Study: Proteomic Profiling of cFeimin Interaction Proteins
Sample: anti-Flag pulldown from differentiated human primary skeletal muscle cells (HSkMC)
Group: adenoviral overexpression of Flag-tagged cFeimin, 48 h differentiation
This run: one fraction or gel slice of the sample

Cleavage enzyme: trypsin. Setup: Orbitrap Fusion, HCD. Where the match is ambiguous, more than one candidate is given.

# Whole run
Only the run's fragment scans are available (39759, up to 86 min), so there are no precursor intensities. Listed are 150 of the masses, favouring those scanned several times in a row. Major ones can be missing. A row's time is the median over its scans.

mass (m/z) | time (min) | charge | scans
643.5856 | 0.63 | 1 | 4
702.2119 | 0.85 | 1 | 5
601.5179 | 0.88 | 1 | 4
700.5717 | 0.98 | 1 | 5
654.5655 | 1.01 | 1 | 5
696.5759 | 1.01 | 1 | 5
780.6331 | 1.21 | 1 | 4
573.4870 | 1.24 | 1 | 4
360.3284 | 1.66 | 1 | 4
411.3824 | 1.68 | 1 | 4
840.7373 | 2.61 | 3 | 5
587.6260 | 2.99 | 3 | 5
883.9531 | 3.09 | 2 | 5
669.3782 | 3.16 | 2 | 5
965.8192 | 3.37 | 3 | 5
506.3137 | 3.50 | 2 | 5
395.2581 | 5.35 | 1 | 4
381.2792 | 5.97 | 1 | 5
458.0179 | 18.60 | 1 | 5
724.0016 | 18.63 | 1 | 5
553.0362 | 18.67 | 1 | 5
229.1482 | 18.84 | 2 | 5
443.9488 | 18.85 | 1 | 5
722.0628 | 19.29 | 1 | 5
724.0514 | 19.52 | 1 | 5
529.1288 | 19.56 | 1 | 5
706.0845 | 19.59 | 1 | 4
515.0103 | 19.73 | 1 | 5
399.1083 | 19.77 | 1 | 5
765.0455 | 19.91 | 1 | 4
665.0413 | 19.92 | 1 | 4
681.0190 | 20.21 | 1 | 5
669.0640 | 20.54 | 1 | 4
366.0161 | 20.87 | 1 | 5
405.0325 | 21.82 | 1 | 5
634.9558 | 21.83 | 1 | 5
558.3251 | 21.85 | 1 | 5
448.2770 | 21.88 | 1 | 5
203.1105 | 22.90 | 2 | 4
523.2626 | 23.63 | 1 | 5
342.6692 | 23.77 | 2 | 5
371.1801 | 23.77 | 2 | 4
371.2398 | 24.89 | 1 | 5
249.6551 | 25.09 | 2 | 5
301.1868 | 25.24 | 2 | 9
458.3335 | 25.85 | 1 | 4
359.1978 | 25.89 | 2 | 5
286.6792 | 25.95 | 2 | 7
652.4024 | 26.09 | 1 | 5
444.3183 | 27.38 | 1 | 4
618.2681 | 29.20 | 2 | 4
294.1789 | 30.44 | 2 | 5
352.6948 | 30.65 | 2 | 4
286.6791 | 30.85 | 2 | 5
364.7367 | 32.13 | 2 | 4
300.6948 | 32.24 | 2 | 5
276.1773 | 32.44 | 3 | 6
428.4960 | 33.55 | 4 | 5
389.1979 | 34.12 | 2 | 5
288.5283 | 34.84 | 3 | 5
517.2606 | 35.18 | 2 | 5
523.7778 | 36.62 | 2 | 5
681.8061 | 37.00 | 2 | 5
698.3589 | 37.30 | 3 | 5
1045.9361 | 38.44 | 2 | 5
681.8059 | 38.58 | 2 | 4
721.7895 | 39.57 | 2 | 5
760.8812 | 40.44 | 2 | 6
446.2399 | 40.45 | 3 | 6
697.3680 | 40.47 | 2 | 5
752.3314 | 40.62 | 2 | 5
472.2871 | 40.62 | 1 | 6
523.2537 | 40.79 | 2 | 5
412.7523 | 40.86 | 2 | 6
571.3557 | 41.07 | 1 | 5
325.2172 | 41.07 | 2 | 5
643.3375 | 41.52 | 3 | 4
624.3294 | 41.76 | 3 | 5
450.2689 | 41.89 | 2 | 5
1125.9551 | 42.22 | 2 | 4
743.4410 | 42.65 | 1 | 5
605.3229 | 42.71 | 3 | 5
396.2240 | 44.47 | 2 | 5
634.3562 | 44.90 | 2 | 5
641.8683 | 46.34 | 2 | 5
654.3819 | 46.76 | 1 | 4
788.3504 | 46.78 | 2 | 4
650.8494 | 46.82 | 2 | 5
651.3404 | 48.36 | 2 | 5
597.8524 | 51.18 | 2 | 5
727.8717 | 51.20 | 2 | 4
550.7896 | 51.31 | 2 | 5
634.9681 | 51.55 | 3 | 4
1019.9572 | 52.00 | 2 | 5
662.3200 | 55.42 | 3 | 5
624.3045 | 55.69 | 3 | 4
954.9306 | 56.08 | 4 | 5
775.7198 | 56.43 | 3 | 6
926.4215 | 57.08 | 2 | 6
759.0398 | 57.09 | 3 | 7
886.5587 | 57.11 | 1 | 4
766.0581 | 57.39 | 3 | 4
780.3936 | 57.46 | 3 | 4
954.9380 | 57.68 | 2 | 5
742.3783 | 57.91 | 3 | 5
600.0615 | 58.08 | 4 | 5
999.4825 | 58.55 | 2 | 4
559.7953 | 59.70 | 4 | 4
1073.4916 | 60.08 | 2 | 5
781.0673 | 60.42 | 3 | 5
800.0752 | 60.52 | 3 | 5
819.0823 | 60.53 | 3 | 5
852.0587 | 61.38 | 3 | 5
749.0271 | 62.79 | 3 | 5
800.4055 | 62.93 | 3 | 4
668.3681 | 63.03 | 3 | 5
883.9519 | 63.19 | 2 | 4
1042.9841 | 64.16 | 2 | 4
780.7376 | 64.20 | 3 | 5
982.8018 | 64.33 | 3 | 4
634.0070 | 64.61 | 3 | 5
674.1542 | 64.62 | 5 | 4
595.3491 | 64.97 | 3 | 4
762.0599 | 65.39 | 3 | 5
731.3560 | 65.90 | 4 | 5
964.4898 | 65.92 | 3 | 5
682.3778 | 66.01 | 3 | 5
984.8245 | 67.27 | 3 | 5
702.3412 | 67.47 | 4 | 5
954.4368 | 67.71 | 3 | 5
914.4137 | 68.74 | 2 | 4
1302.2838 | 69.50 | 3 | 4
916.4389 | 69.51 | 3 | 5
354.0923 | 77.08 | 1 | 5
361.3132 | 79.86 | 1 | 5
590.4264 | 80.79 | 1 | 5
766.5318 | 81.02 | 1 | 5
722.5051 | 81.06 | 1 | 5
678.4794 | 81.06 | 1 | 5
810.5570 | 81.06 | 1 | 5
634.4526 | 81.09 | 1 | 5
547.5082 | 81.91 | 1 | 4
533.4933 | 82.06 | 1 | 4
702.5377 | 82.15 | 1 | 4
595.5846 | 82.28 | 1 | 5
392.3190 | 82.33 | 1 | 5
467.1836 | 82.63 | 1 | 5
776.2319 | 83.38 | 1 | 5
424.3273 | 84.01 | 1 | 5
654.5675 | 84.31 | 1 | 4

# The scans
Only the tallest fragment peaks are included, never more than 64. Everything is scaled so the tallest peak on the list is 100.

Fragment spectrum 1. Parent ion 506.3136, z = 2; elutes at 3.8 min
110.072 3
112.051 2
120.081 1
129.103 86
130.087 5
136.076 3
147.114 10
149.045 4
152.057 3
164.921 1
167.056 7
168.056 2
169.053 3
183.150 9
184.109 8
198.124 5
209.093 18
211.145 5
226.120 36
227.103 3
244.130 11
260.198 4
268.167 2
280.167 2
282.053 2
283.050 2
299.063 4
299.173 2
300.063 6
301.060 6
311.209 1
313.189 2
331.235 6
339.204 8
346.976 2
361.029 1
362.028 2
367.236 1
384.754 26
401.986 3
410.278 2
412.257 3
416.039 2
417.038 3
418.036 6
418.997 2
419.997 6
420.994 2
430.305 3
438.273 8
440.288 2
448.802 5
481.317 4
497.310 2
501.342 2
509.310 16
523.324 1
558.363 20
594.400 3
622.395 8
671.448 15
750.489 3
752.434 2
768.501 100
Proposed peptide: DKPLGAVALK
Certainty: confident, 99%
Peaks accounted for:
y8	768.501
y1-18	129.103
b2-18	226.120
y8(2+)	384.754
y6	558.363
internal PLGAVA	509.310
y7	671.448
b2	244.130
y1	147.114
internal PL-28	183.150
internal PLGAV	438.273
internal PLGA	339.204
y3	331.235
y1-17	130.087
y9(2+)	448.802
internal PL	211.145
y2	260.198
b2-17	227.103
y4	430.305
internal GAVA	299.173
y5	501.342
a3	313.189
p-18(2+)	497.310
b8	752.434
internal PLG	268.167
y9-17(2+)	440.288

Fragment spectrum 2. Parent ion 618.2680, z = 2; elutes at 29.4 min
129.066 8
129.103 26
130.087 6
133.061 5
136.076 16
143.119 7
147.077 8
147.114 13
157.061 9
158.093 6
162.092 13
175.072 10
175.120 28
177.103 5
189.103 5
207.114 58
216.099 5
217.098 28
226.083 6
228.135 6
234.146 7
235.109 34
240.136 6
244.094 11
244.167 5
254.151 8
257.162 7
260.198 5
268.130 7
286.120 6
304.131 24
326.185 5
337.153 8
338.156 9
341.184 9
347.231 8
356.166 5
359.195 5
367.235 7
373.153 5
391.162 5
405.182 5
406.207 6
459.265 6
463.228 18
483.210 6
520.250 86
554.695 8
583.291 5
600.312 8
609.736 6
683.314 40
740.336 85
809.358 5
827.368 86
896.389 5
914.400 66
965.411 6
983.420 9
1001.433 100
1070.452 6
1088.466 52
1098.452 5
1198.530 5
Proposed peptide: FSSSSGYGGGSSR
Certainty: confident, 99%
Peaks accounted for:
y11	1001.433
y9	827.368
y6	520.250
y8	740.336
y10	914.400
a2	207.114
y12	1088.466
y7	683.314
b2	235.109
b2-18	217.098
y1	175.120
b3-18	304.131
y5	463.228
imm. Y	136.076
internal SS	175.072
y11-18	983.420
internal SS-18	157.061
internal SS-28	147.077
y12-18	1070.452
y1-17	158.093
y4	406.207
y9-18(2+)	405.182
y10-18	896.389
y9-18	809.358
b4-18	391.162

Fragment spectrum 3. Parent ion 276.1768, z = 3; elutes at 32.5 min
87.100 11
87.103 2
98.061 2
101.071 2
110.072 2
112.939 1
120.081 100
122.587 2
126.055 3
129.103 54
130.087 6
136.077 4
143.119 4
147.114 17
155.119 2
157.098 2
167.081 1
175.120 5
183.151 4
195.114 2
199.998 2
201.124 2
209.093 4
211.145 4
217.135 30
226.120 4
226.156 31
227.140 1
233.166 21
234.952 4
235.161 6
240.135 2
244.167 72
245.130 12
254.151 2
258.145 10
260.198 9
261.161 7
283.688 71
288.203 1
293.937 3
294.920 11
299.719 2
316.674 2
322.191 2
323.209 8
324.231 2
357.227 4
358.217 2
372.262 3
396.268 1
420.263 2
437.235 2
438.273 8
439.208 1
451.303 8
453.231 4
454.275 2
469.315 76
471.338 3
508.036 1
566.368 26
Proposed peptide: IFPPKPK
Certainty: fairly confident, 95%
Peaks accounted for:
imm. F	120.081
y4	469.315
y2	244.167
y5(2+)	283.688
y1-18	129.103
y2-18	226.156
internal FP-28	217.135
y5	566.368
a2	233.166
y1	147.114
internal FP	245.130
internal PPK	323.209
y4-18	451.303
b2	261.161
y1-17	130.087
y4(2+)	235.161
y6(2+)	357.227
y3	372.262
y2(2+)	122.587
internal PPKP	420.263
internal PP	195.114
b3	358.217
y2-17	227.140

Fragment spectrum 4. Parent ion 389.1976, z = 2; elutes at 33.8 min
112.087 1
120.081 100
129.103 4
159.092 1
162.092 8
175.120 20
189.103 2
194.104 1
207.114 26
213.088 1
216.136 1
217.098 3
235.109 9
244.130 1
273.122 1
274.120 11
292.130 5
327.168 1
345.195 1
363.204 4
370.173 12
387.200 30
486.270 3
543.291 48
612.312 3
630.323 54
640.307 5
Proposed peptide: FSGVPDR
Certainty: confident, 99%
Peaks accounted for:
imm. F	120.081
y6	630.323
y5	543.291
y3	387.200
a2	207.114
y1	175.120
y3-17	370.173
b3-18	274.120
b2	235.109
b3	292.130
y6-18	612.312
b2-18	217.098
y4	486.270
internal PD	213.088
imm. R-17	112.087
internal SGV	244.130
y2-17	273.122

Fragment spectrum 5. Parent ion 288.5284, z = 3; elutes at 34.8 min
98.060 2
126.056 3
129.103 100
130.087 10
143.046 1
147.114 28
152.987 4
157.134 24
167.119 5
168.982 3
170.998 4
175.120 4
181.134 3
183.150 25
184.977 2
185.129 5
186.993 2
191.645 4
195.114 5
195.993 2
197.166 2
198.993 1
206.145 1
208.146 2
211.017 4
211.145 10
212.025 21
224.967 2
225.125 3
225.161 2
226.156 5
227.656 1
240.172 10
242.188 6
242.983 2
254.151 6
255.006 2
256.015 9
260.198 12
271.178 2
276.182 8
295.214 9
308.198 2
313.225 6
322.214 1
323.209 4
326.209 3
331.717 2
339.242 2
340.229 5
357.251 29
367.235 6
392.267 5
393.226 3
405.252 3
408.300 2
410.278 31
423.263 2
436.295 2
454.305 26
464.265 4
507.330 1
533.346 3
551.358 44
Proposed peptide: ALKPPPIK
Certainty: confident, 99%
Peaks accounted for:
y1-18	129.103
y5	551.358
b4	410.278
y3	357.251
y1	147.114
y4	454.305
internal PI-28	183.150
a2	157.134
y2	260.198
y1-17	130.087
internal PI	211.145
b3-18	295.214
y5(2+)	276.182
y2-18	242.188
b3	313.225
y6(2+)	340.229
b2-18	167.119
b2	185.129
b4-18	392.267
internal KP	226.156
internal PP	195.114
internal KPP	323.209
internal PPPI	405.252
internal PPI	308.198
y6-17(2+)	331.717
y3-18	339.242
y4-18	436.295
b5	507.330
y4(2+)	227.656

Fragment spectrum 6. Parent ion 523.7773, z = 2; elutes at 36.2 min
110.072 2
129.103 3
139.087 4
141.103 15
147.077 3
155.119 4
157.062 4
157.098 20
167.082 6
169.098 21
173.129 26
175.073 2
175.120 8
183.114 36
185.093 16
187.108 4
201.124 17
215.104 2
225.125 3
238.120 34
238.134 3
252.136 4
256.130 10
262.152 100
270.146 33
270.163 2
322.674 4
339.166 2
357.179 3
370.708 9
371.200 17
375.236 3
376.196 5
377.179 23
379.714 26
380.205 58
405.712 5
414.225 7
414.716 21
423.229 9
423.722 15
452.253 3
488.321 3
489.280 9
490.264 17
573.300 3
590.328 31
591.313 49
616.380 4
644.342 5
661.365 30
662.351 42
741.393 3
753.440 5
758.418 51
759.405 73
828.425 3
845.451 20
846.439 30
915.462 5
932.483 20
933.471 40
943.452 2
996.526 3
Proposed peptide: LSSPATLN[Deamidated]SR
Certainty: confident, 98%
Peaks accounted for:
y2	262.152
y7	759.405
y7(2+)	380.205
y5	591.313
y6	662.351
y9	933.471
b2-18	183.114
internal SPA-18	238.120
b3-18	270.146
y8	846.439
a2	173.129
y3	377.179
y8-18(2+)	414.716
internal PA	169.098
internal SP-28	157.098
b2	201.124
y4	490.264
y7-18(2+)	371.200
internal SP	185.093
y8(2+)	423.722
internal PA-28	141.103
internal SPA	256.130
y1	175.120
internal SP-18	167.082
y6-18	644.342
y9-18	915.462
y6-18(2+)	322.674
internal SS-18	157.062
y8-18	828.425
internal SS-28	147.077
y5-18	573.300
y7-18	741.393
internal SPAT	357.179
internal SS	175.073

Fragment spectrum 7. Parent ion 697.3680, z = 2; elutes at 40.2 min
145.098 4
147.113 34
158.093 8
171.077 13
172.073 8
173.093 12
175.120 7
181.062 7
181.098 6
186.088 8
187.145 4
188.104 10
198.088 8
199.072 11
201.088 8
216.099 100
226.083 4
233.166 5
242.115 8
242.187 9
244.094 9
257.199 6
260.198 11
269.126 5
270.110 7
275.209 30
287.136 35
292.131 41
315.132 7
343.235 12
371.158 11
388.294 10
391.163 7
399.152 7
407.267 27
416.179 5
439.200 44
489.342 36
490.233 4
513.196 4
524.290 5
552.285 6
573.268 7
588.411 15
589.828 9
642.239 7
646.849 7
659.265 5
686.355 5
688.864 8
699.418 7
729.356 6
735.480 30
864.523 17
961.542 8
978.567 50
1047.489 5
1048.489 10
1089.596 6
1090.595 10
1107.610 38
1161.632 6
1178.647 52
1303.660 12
Proposed peptide: TNAENEFVTIKK
Certainty: confident, 99%
Peaks accounted for:
b2	216.099
y10	1178.647
y8	978.567
y9	1107.610
y4	489.342
b3	287.136
y1	147.113
y2	275.209
y6	735.480
y7	864.523
y5	588.411
internal TIK	343.235
internal AE-28	173.093
b2-17	199.072
y3	388.294
a2	188.104
internal EN	244.094
internal IK	242.187
y10(2+)	589.828
y8-17	961.542
internal AE	201.088
p-17(2+)	688.864
b2-18	198.088
internal NA	186.088
internal NA-28	158.093
b3-17	270.110
internal NAE	315.132
b4-17	399.152
y11(2+)	646.849
internal NEF	391.163
b6-17	642.239
y9-18	1089.596
y2-18	257.199
b3-18	269.126
b6	659.265
b4	416.179
internal EN-18	226.083
b5-17	513.196
internal NEFV	490.233

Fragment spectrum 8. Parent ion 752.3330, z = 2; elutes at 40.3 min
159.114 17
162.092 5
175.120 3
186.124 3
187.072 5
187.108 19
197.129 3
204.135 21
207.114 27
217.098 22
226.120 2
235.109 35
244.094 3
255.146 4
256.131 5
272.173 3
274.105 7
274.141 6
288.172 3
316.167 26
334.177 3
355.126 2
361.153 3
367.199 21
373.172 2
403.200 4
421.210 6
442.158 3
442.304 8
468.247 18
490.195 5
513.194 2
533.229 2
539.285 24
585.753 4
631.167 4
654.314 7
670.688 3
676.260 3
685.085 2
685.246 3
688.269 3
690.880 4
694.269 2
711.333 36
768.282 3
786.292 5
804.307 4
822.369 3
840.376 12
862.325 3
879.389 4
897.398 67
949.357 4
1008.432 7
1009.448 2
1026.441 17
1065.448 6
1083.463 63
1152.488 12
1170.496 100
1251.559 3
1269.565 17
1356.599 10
Proposed peptide: FSVSGEGEGDATYGK
Certainty: confident, 99%
Peaks accounted for:
y12	1170.496
y9	897.398
y11	1083.463
y7	711.333
b2	235.109
a2	207.114
b3-18	316.167
y5	539.285
b2-18	217.098
y3	367.199
y2	204.135
y2-17	187.108
y4	468.247
y10	1026.441
y13	1269.565
y12-18	1152.488
y8	840.376
y14	1356.599
internal SGE	274.105
y6	654.314
y10-18	1008.432
internal SVS	274.141
y11-18	1065.448
b4	421.210
internal GE	187.072
internal SVS-18	256.131
y9-18	879.389
y12(2+)	585.753
b4-18	403.200
internal GEG	244.094
y2-18	186.124
b3	334.177
y13-18	1251.559
y8-18	822.369
internal VSGE	373.172
y11-18(2+)	533.229

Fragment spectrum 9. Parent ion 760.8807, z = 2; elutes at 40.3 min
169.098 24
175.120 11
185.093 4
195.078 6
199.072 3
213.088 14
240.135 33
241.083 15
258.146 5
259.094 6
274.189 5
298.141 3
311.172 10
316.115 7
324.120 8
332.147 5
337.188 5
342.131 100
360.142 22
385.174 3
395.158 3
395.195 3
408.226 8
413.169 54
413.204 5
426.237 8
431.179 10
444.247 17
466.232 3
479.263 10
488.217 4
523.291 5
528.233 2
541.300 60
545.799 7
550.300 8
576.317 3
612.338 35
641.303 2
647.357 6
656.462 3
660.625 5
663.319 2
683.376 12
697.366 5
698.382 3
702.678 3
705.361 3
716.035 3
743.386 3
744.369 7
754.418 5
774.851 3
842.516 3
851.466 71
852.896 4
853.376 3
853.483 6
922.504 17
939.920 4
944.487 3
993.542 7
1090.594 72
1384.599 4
Proposed peptide: [Acetyl]-SETAPAAPAAAPPAEK
Certainty: fairly confident, 90%
Peaks accounted for:
b3-18	342.131
y12	1090.594
y9	851.466
y5	541.300
b4-18	413.169
y6	612.338
internal APA	240.135
internal AP	169.098
b3	360.142
y4	444.247
y10	922.504
b2-18	241.083
y7	683.376
internal PAAPAA	479.263
b4	431.179
internal APAA	311.172
internal PAAPA	408.226
y9(2+)	426.237
y12(2+)	545.799
y11	993.542
b2	259.094
y5-18	523.291
internal PAAP	337.188
y8	754.418
y2-18	258.146
a3	332.147
internal PAE	298.141
internal PPAE	395.195
b5	528.233

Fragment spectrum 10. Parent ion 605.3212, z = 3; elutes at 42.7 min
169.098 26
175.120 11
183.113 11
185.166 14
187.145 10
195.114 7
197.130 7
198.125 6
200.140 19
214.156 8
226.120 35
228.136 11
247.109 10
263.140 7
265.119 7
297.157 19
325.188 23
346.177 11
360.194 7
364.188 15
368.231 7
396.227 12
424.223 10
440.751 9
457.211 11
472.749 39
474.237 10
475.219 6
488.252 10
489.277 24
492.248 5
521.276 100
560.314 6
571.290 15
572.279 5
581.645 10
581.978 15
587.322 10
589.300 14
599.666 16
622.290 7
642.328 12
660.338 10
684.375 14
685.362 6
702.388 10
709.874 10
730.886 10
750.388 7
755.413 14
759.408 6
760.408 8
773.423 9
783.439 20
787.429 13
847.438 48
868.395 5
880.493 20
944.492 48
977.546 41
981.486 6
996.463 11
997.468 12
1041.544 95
Proposed peptide: APQVYTIPPPKEQM[Oxidation]AK
Certainty: confident, 99%
Peaks accounted for:
y9(2+)	521.276
y9	1041.544
y7	847.438
y8	944.492
y9-64	977.546
y8(2+)	472.749
internal PQ	226.120
b2	169.098
y9-64(2+)	489.277
internal PQV	325.188
y8-64	880.493
y7-64	783.439
y2-18	200.140
b3	297.157
y15(3+) iso1	581.978
internal VYT	364.188
b7-18	755.413
internal PQVYT	589.300
b6-18	642.328
b4	396.227
internal QV	228.136
internal VYT-18	346.177
y7(2+)	424.223
y15(3+)	581.645
internal PQVY	488.252
internal PQVYTI	702.388
b6	660.338
internal YT-18	247.109
y12(2+)	709.874
y8-64(2+)	440.751
b7	773.423
internal YT	265.119
a4	368.231
y5	622.290
internal VY	263.140
internal PP	195.114
y6	750.388
internal PQ-28	198.125
y13(2+)	759.408
internal QVYT	492.248

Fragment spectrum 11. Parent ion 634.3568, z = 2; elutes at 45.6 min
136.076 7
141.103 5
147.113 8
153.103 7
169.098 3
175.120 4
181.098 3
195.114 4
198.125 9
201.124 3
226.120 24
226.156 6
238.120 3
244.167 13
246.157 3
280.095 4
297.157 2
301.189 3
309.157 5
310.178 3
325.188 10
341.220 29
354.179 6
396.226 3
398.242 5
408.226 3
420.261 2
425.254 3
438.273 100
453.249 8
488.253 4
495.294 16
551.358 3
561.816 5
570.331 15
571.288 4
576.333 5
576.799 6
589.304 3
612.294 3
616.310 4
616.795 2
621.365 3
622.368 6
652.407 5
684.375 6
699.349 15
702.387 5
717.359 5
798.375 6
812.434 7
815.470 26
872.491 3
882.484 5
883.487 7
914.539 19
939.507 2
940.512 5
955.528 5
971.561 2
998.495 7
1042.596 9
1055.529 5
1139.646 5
Proposed peptide: [Carbamidomethyl]-APQVYTIPPPK
Certainty: fairly confident, 90%
Peaks accounted for:
y4	438.273
y3	341.220
y7	815.470
b2	226.120
y8	914.539
y10(2+)	570.331
b6-18	699.349
y2	244.167
internal PQV	325.188
y9	1042.596
a2	198.125
y1	147.113
b4	453.249
b7-18	812.434
imm. Y	136.076
y2-18	226.156
b3	354.179
b6	717.359
internal PQVYTI	702.387
y10	1139.646
y6	652.407
y10-17(2+)	561.816
internal PP	195.114
internal PQVY	488.253
b5	616.310
a4	425.254
y5	551.358
internal PQVYT	589.304
y4-18	420.261

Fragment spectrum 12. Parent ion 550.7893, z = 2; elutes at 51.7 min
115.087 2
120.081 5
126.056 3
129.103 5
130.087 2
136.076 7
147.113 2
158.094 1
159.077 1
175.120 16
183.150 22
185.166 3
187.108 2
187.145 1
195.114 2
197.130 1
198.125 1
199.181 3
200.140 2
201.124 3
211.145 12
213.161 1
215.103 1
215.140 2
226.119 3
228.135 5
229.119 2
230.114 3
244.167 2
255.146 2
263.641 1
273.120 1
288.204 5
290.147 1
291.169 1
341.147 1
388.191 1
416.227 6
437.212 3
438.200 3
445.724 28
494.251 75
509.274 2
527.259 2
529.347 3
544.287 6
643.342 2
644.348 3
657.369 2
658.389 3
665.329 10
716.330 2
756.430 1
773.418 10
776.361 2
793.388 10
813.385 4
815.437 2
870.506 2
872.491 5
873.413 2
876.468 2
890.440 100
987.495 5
Proposed peptide: LPPQDFLDR
Certainty: confident, 99%
Peaks accounted for:
y7	890.440
y8(2+)	494.251
y7(2+)	445.724
a2	183.150
y1	175.120
b2	211.145
y5	665.329
y6	793.388
imm. F	120.081
y8	987.495
internal PQ	226.119
y7-17(2+)	437.212
internal LD-28	201.124
internal PPQD	438.200
y7-17	873.413
internal LD	229.119
y6-17	776.361
internal PQDFLD	716.330
internal PP	195.114
internal PQD	341.147
internal PQ-28	198.125
y2	290.147
y2-17	273.120
y6-18(2+)	388.191
y1-17	158.094
Apparently also in the isolation window: GGIVDEGALLR (2+), giving b3 228.135, y2 288.204, y5 529.347, y6 658.389, y7 773.418, y8 872.491

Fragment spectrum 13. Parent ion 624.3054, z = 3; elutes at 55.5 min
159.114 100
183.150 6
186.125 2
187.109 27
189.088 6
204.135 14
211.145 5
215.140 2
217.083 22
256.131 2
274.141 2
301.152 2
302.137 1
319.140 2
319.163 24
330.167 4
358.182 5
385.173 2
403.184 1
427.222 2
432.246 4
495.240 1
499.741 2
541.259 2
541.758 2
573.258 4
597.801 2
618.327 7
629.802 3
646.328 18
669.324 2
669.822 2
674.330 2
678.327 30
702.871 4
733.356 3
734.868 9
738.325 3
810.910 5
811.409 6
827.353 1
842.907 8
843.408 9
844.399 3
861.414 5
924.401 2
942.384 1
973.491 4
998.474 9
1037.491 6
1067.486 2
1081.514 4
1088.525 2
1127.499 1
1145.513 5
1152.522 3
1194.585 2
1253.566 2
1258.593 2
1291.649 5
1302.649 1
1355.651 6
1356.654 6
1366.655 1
Proposed peptide: SVSELPIM[Oxidation]HQDWLN[Deamidated]GK
Certainty: confident, 99%
Peaks accounted for:
a2	159.114
y11(2+)	678.327
b2	187.109
y3	319.163
internal SE	217.083
y11-64(2+)	646.328
y2	204.135
y7-18	843.408
y12(2+)	734.868
y8	998.474
y14(2+)	842.907
y5	618.327
y11 iso1	1356.654
y11	1355.651
internal LP-28	183.150
internal SE-28	189.088
y14-64(2+) iso1	811.409
y11-64	1291.649
internal PIM[Oxidation]	358.182
internal LP	211.145
y7	861.414
y14-64(2+)	810.910
y9	1145.513
y9-64	1081.514
y9(2+)	573.258
internal SEL	330.167
y12-64(2+)	702.871
y4	432.246
y6	733.356
internal PIM[Oxidation]HQD	738.325
y10(2+)	629.802
b4-18	385.173
y11-18(2+) iso1	669.822
b3-18	256.131
b3	274.141
y11-18(2+)	669.324
internal SELP	427.222
y5-17(2+)	301.152
y8(2+)	499.741
y9-64(2+) iso1	541.758
y9-64(2+)	541.259
y10-64(2+)	597.801
y2-18	186.125
y10	1258.593
b4	403.184
y3-17	302.137
y9-18	1127.499
internal PIM[Oxidation]H	495.240

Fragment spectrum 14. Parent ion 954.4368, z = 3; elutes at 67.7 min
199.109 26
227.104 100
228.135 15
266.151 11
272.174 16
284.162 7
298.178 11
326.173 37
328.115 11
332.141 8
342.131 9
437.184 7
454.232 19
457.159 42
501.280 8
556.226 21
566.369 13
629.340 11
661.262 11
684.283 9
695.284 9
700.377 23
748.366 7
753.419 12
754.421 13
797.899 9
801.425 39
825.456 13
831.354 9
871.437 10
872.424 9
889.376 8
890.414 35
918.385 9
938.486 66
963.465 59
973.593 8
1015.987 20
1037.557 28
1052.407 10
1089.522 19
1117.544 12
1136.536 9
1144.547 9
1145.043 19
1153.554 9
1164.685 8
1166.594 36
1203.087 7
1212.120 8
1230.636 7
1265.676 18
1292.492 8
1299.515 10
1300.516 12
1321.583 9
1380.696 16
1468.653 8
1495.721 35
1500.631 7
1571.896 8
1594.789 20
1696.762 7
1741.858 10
Proposed peptide: DDPEVQFSW[Oxidation]FVDDVEVHTAQTQPR
Certainty: fairly confident, 90%
Peaks accounted for:
internal PE	227.104
y8	938.486
y16-18(2+)	963.465
b4	457.159
y7	801.425
internal PEV	326.173
y10	1166.594
y13	1495.721
y9	1037.557
internal PE-28	199.109
y6	700.377
b5	556.226
y17(2+)	1015.987
y14	1594.789
internal PEVQ	454.232
y18(2+)	1089.522
y19-17(2+)	1145.043
y11	1265.676
y2	272.174
y12	1380.696
internal VQ	228.135
y5	629.340
b3	328.115
y15(2+)	871.437
y15	1741.858
internal DPE	342.131
b7	831.354
y19-18(2+)	1144.547
y19(2+)	1153.554
b6	684.283
b8	918.385
y14(2+)	797.899
y4	501.280
y13(2+)	748.366
internal FSW[Oxidation]	437.184
y20(2+)	1203.087

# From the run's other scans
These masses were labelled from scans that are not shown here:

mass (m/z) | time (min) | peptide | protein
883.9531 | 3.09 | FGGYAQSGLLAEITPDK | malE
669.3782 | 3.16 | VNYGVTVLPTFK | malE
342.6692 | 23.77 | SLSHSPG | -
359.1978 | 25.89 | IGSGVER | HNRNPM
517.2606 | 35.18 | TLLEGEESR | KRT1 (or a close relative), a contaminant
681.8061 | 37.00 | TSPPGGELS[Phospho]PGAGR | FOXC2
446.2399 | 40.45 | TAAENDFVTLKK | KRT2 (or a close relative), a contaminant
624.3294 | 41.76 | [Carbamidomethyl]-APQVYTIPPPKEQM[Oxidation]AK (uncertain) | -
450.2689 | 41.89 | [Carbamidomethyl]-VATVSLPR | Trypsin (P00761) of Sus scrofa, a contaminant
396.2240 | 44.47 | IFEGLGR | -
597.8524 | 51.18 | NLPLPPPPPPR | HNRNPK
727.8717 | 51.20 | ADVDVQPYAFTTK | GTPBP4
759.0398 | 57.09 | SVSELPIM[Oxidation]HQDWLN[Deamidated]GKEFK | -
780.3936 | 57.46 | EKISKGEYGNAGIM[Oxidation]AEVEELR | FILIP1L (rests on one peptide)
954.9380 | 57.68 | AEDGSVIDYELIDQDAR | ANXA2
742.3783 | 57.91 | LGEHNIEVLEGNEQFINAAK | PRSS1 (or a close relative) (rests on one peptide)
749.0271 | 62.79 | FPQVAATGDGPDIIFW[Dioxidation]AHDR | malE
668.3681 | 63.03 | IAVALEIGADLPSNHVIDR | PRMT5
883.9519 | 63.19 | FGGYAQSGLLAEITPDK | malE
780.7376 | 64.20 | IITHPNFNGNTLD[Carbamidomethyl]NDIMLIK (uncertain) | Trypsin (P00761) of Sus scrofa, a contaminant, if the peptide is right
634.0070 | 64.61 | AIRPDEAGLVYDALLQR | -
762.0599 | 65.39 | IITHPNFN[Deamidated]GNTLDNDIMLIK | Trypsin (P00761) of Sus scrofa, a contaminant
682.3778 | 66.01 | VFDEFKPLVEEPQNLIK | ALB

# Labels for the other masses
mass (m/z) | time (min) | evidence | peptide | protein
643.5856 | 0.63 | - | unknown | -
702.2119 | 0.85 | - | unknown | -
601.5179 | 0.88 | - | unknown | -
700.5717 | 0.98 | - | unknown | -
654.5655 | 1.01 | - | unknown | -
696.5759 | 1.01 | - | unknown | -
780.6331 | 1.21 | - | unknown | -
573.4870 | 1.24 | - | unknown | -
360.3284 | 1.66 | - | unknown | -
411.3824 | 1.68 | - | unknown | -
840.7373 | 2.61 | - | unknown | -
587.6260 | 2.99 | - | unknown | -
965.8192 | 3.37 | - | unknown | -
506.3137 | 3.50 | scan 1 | DKPLGAVALK | malE
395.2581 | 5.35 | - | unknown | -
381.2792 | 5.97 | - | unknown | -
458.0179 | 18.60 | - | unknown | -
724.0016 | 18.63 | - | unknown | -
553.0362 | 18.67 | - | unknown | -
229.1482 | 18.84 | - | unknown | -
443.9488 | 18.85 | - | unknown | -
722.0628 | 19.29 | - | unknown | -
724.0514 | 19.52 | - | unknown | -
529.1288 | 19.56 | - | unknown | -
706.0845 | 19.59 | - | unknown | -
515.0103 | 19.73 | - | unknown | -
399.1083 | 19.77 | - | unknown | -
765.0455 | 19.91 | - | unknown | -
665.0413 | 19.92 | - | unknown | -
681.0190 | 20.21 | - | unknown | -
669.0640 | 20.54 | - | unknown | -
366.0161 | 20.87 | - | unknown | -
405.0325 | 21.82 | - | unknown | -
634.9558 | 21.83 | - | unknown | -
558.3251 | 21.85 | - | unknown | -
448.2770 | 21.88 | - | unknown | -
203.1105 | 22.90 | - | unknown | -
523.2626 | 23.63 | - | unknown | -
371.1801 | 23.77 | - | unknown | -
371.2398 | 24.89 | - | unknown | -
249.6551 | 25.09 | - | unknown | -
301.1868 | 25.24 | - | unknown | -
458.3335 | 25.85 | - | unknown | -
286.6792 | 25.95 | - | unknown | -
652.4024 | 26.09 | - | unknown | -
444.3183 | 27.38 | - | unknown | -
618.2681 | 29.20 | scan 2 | FSSSSGYGGGSSR | KRT9 (or a close relative), a contaminant
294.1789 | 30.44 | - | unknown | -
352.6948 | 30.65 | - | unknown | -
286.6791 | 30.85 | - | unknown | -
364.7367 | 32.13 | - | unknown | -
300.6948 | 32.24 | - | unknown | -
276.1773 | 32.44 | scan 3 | IFPPKPK | -
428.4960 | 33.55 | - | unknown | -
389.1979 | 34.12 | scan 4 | FSGVPDR | IGKV2D-26 (or a close relative)
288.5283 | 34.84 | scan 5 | ALKPPPIK | XRCC6
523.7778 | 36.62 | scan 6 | LSSPATLN[Deamidated]SR | Trypsin (P00761) of Sus scrofa, a contaminant
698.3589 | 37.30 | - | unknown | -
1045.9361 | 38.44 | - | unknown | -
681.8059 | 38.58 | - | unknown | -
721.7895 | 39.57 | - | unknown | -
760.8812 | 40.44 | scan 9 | [Acetyl]-SETAPAAPAAAPPAEK | H1-2
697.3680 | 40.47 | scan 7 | TNAENEFVTIKK | KRT1 (or a close relative), a contaminant
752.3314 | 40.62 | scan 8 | FSVSGEGEGDATYGK | GFP
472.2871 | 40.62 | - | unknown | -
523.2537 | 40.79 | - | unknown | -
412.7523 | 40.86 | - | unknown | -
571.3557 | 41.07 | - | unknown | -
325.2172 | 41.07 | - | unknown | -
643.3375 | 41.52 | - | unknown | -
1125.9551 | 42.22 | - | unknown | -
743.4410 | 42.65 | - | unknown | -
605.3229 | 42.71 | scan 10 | APQVYTIPPPKEQM[Oxidation]AK | -
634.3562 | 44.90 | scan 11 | [Carbamidomethyl]-APQVYTIPPPK | -
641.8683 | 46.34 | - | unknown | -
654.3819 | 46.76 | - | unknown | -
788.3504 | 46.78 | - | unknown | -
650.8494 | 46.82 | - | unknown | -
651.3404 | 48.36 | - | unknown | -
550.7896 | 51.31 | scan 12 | LPPQDFLDR | CKAP4
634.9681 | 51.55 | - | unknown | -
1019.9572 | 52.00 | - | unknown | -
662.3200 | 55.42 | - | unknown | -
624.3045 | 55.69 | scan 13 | SVSELPIM[Oxidation]HQDWLN[Deamidated]GK | -
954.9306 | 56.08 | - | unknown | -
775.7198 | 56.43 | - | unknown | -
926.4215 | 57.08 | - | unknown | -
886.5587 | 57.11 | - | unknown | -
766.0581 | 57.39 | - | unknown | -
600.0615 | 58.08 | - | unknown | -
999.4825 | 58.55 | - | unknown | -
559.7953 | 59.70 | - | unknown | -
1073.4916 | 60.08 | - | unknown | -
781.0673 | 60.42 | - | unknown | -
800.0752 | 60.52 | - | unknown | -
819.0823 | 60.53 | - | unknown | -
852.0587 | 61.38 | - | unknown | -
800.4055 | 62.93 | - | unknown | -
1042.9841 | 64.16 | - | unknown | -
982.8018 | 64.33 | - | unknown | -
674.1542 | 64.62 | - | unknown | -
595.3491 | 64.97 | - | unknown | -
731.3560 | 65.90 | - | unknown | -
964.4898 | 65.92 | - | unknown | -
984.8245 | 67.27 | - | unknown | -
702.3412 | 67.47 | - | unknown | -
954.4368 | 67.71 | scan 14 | DDPEVQFSW[Oxidation]FVDDVEVHTAQTQPR | -
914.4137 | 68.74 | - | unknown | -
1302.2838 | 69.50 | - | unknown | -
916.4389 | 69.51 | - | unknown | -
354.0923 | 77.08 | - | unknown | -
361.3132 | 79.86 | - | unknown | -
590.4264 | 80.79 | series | probably a PEG-type polymer or detergent, one of a series 44.026 Da apart in neutral mass | -
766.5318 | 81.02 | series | probably a PEG-type polymer or detergent, one of a series 44.026 Da apart in neutral mass | -
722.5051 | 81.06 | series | probably a PEG-type polymer or detergent, one of a series 44.026 Da apart in neutral mass | -
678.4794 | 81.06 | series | probably a PEG-type polymer or detergent, one of a series 44.026 Da apart in neutral mass | -
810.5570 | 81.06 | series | probably a PEG-type polymer or detergent, one of a series 44.026 Da apart in neutral mass | -
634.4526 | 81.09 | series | probably a PEG-type polymer or detergent, one of a series 44.026 Da apart in neutral mass | -
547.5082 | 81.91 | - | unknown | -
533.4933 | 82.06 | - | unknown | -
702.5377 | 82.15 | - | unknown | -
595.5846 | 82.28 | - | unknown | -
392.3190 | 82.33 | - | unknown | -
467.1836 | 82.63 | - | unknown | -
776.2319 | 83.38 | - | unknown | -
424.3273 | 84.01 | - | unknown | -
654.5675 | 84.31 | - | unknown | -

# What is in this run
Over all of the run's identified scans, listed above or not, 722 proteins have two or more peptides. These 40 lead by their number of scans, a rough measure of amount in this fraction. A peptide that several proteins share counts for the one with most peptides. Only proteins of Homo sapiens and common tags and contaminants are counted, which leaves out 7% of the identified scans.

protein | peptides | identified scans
Trypsin (P00761, Sus scrofa), a common contaminant | 28 | 236
Maltose/maltodextrin-binding periplasmic protein (malE, P0AEX9, Escherichia coli) | 40 | 229
Keratin, type II cytoskeletal 1 (KRT1, P04264), a common contaminant | 77 | 217
Keratin, type I cytoskeletal 10 (KRT10, P13645), a common contaminant | 55 | 143
Vimentin (VIM, P08670) | 54 | 134
Endoplasmic reticulum chaperone BiP (HSPA5, P11021) | 58 | 131
Fibronectin (FN1, P02751) | 72 | 125
X-ray repair cross-complementing protein 6 (XRCC6, P12956) | 52 | 117
Plectin (PLEC, Q15149) | 103 | 116
Keratin, type II cytoskeletal 2 epidermal (KRT2, P35908), a common contaminant | 50 | 114
Keratin, type I cytoskeletal 9 (KRT9, P35527), a common contaminant | 45 | 114
Prelamin-A/C (LMNA, P02545) | 65 | 112
Cytoskeleton-associated protein 4 (CKAP4, Q07065) | 45 | 104
Forkhead box protein C2 (FOXC2, Q99958) | 33 | 95
Heat shock cognate 71 kDa protein (HSPA8, P11142) | 43 | 94
Neuroblast differentiation-associated protein AHNAK (AHNAK, Q09666) | 91 | 93
Alpha-2-macroglobulin (A2M, Q7SIH1, Bos taurus), a common contaminant | 56 | 85
Heat shock 70 kDa protein 1A (HSPA1A, P0DMV8) | 35 | 78
Filamin-A (FLNA, P21333) | 70 | 77
X-ray repair cross-complementing protein 5 (XRCC5, P13010) | 41 | 75
Pyruvate kinase PKM (PKM, P14618) | 33 | 64
ATP-dependent DNA helicase Q1 (RECQL, P46063) | 27 | 58
Heterogeneous nuclear ribonucleoprotein M (HNRNPM, P52272) | 36 | 56
Actin, cytoplasmic 2 (ACTG1, P63261) (or a close relative) | 24 | 56
Poly [ADP-ribose] polymerase 1 (PARP1, P09874) | 40 | 50
Probable ATP-dependent RNA helicase DDX5 (DDX5, P17844) | 35 | 50
Annexin A2 (ANXA2, P07355) | 31 | 50
Green fluorescent protein (GFP, P42212, Aequorea victoria) | 12 | 50
ATPase family AAA domain-containing protein 3A (ATAD3A, Q9NVI7) | 35 | 49
Heterogeneous nuclear ribonucleoprotein U (HNRNPU, Q00839) | 31 | 48
Myoferlin (MYOF, Q9NZM1) | 43 | 46
Dolichyl-diphosphooligosaccharide--protein glycosyltransferase subunit 1 (RPN1, P04843) | 30 | 46
DNA-dependent protein kinase catalytic subunit (PRKDC, P78527) | 44 | 44
Heterogeneous nuclear ribonucleoprotein L (HNRNPL, P14866) | 22 | 44
Heterogeneous nuclear ribonucleoprotein K (HNRNPK, P61978) | 22 | 43
Stress-70 protein, mitochondrial (HSPA9, P38646) | 28 | 42
Nucleolin (NCL, P19338) | 28 | 42
Protein arginine N-methyltransferase 5 (PRMT5, O14744) | 25 | 42
Ribosomal L1 domain-containing protein 1 (RSL1D1, O76021) | 33 | 40
Clathrin heavy chain 1 (CLTC, Q00610) | 37 | 39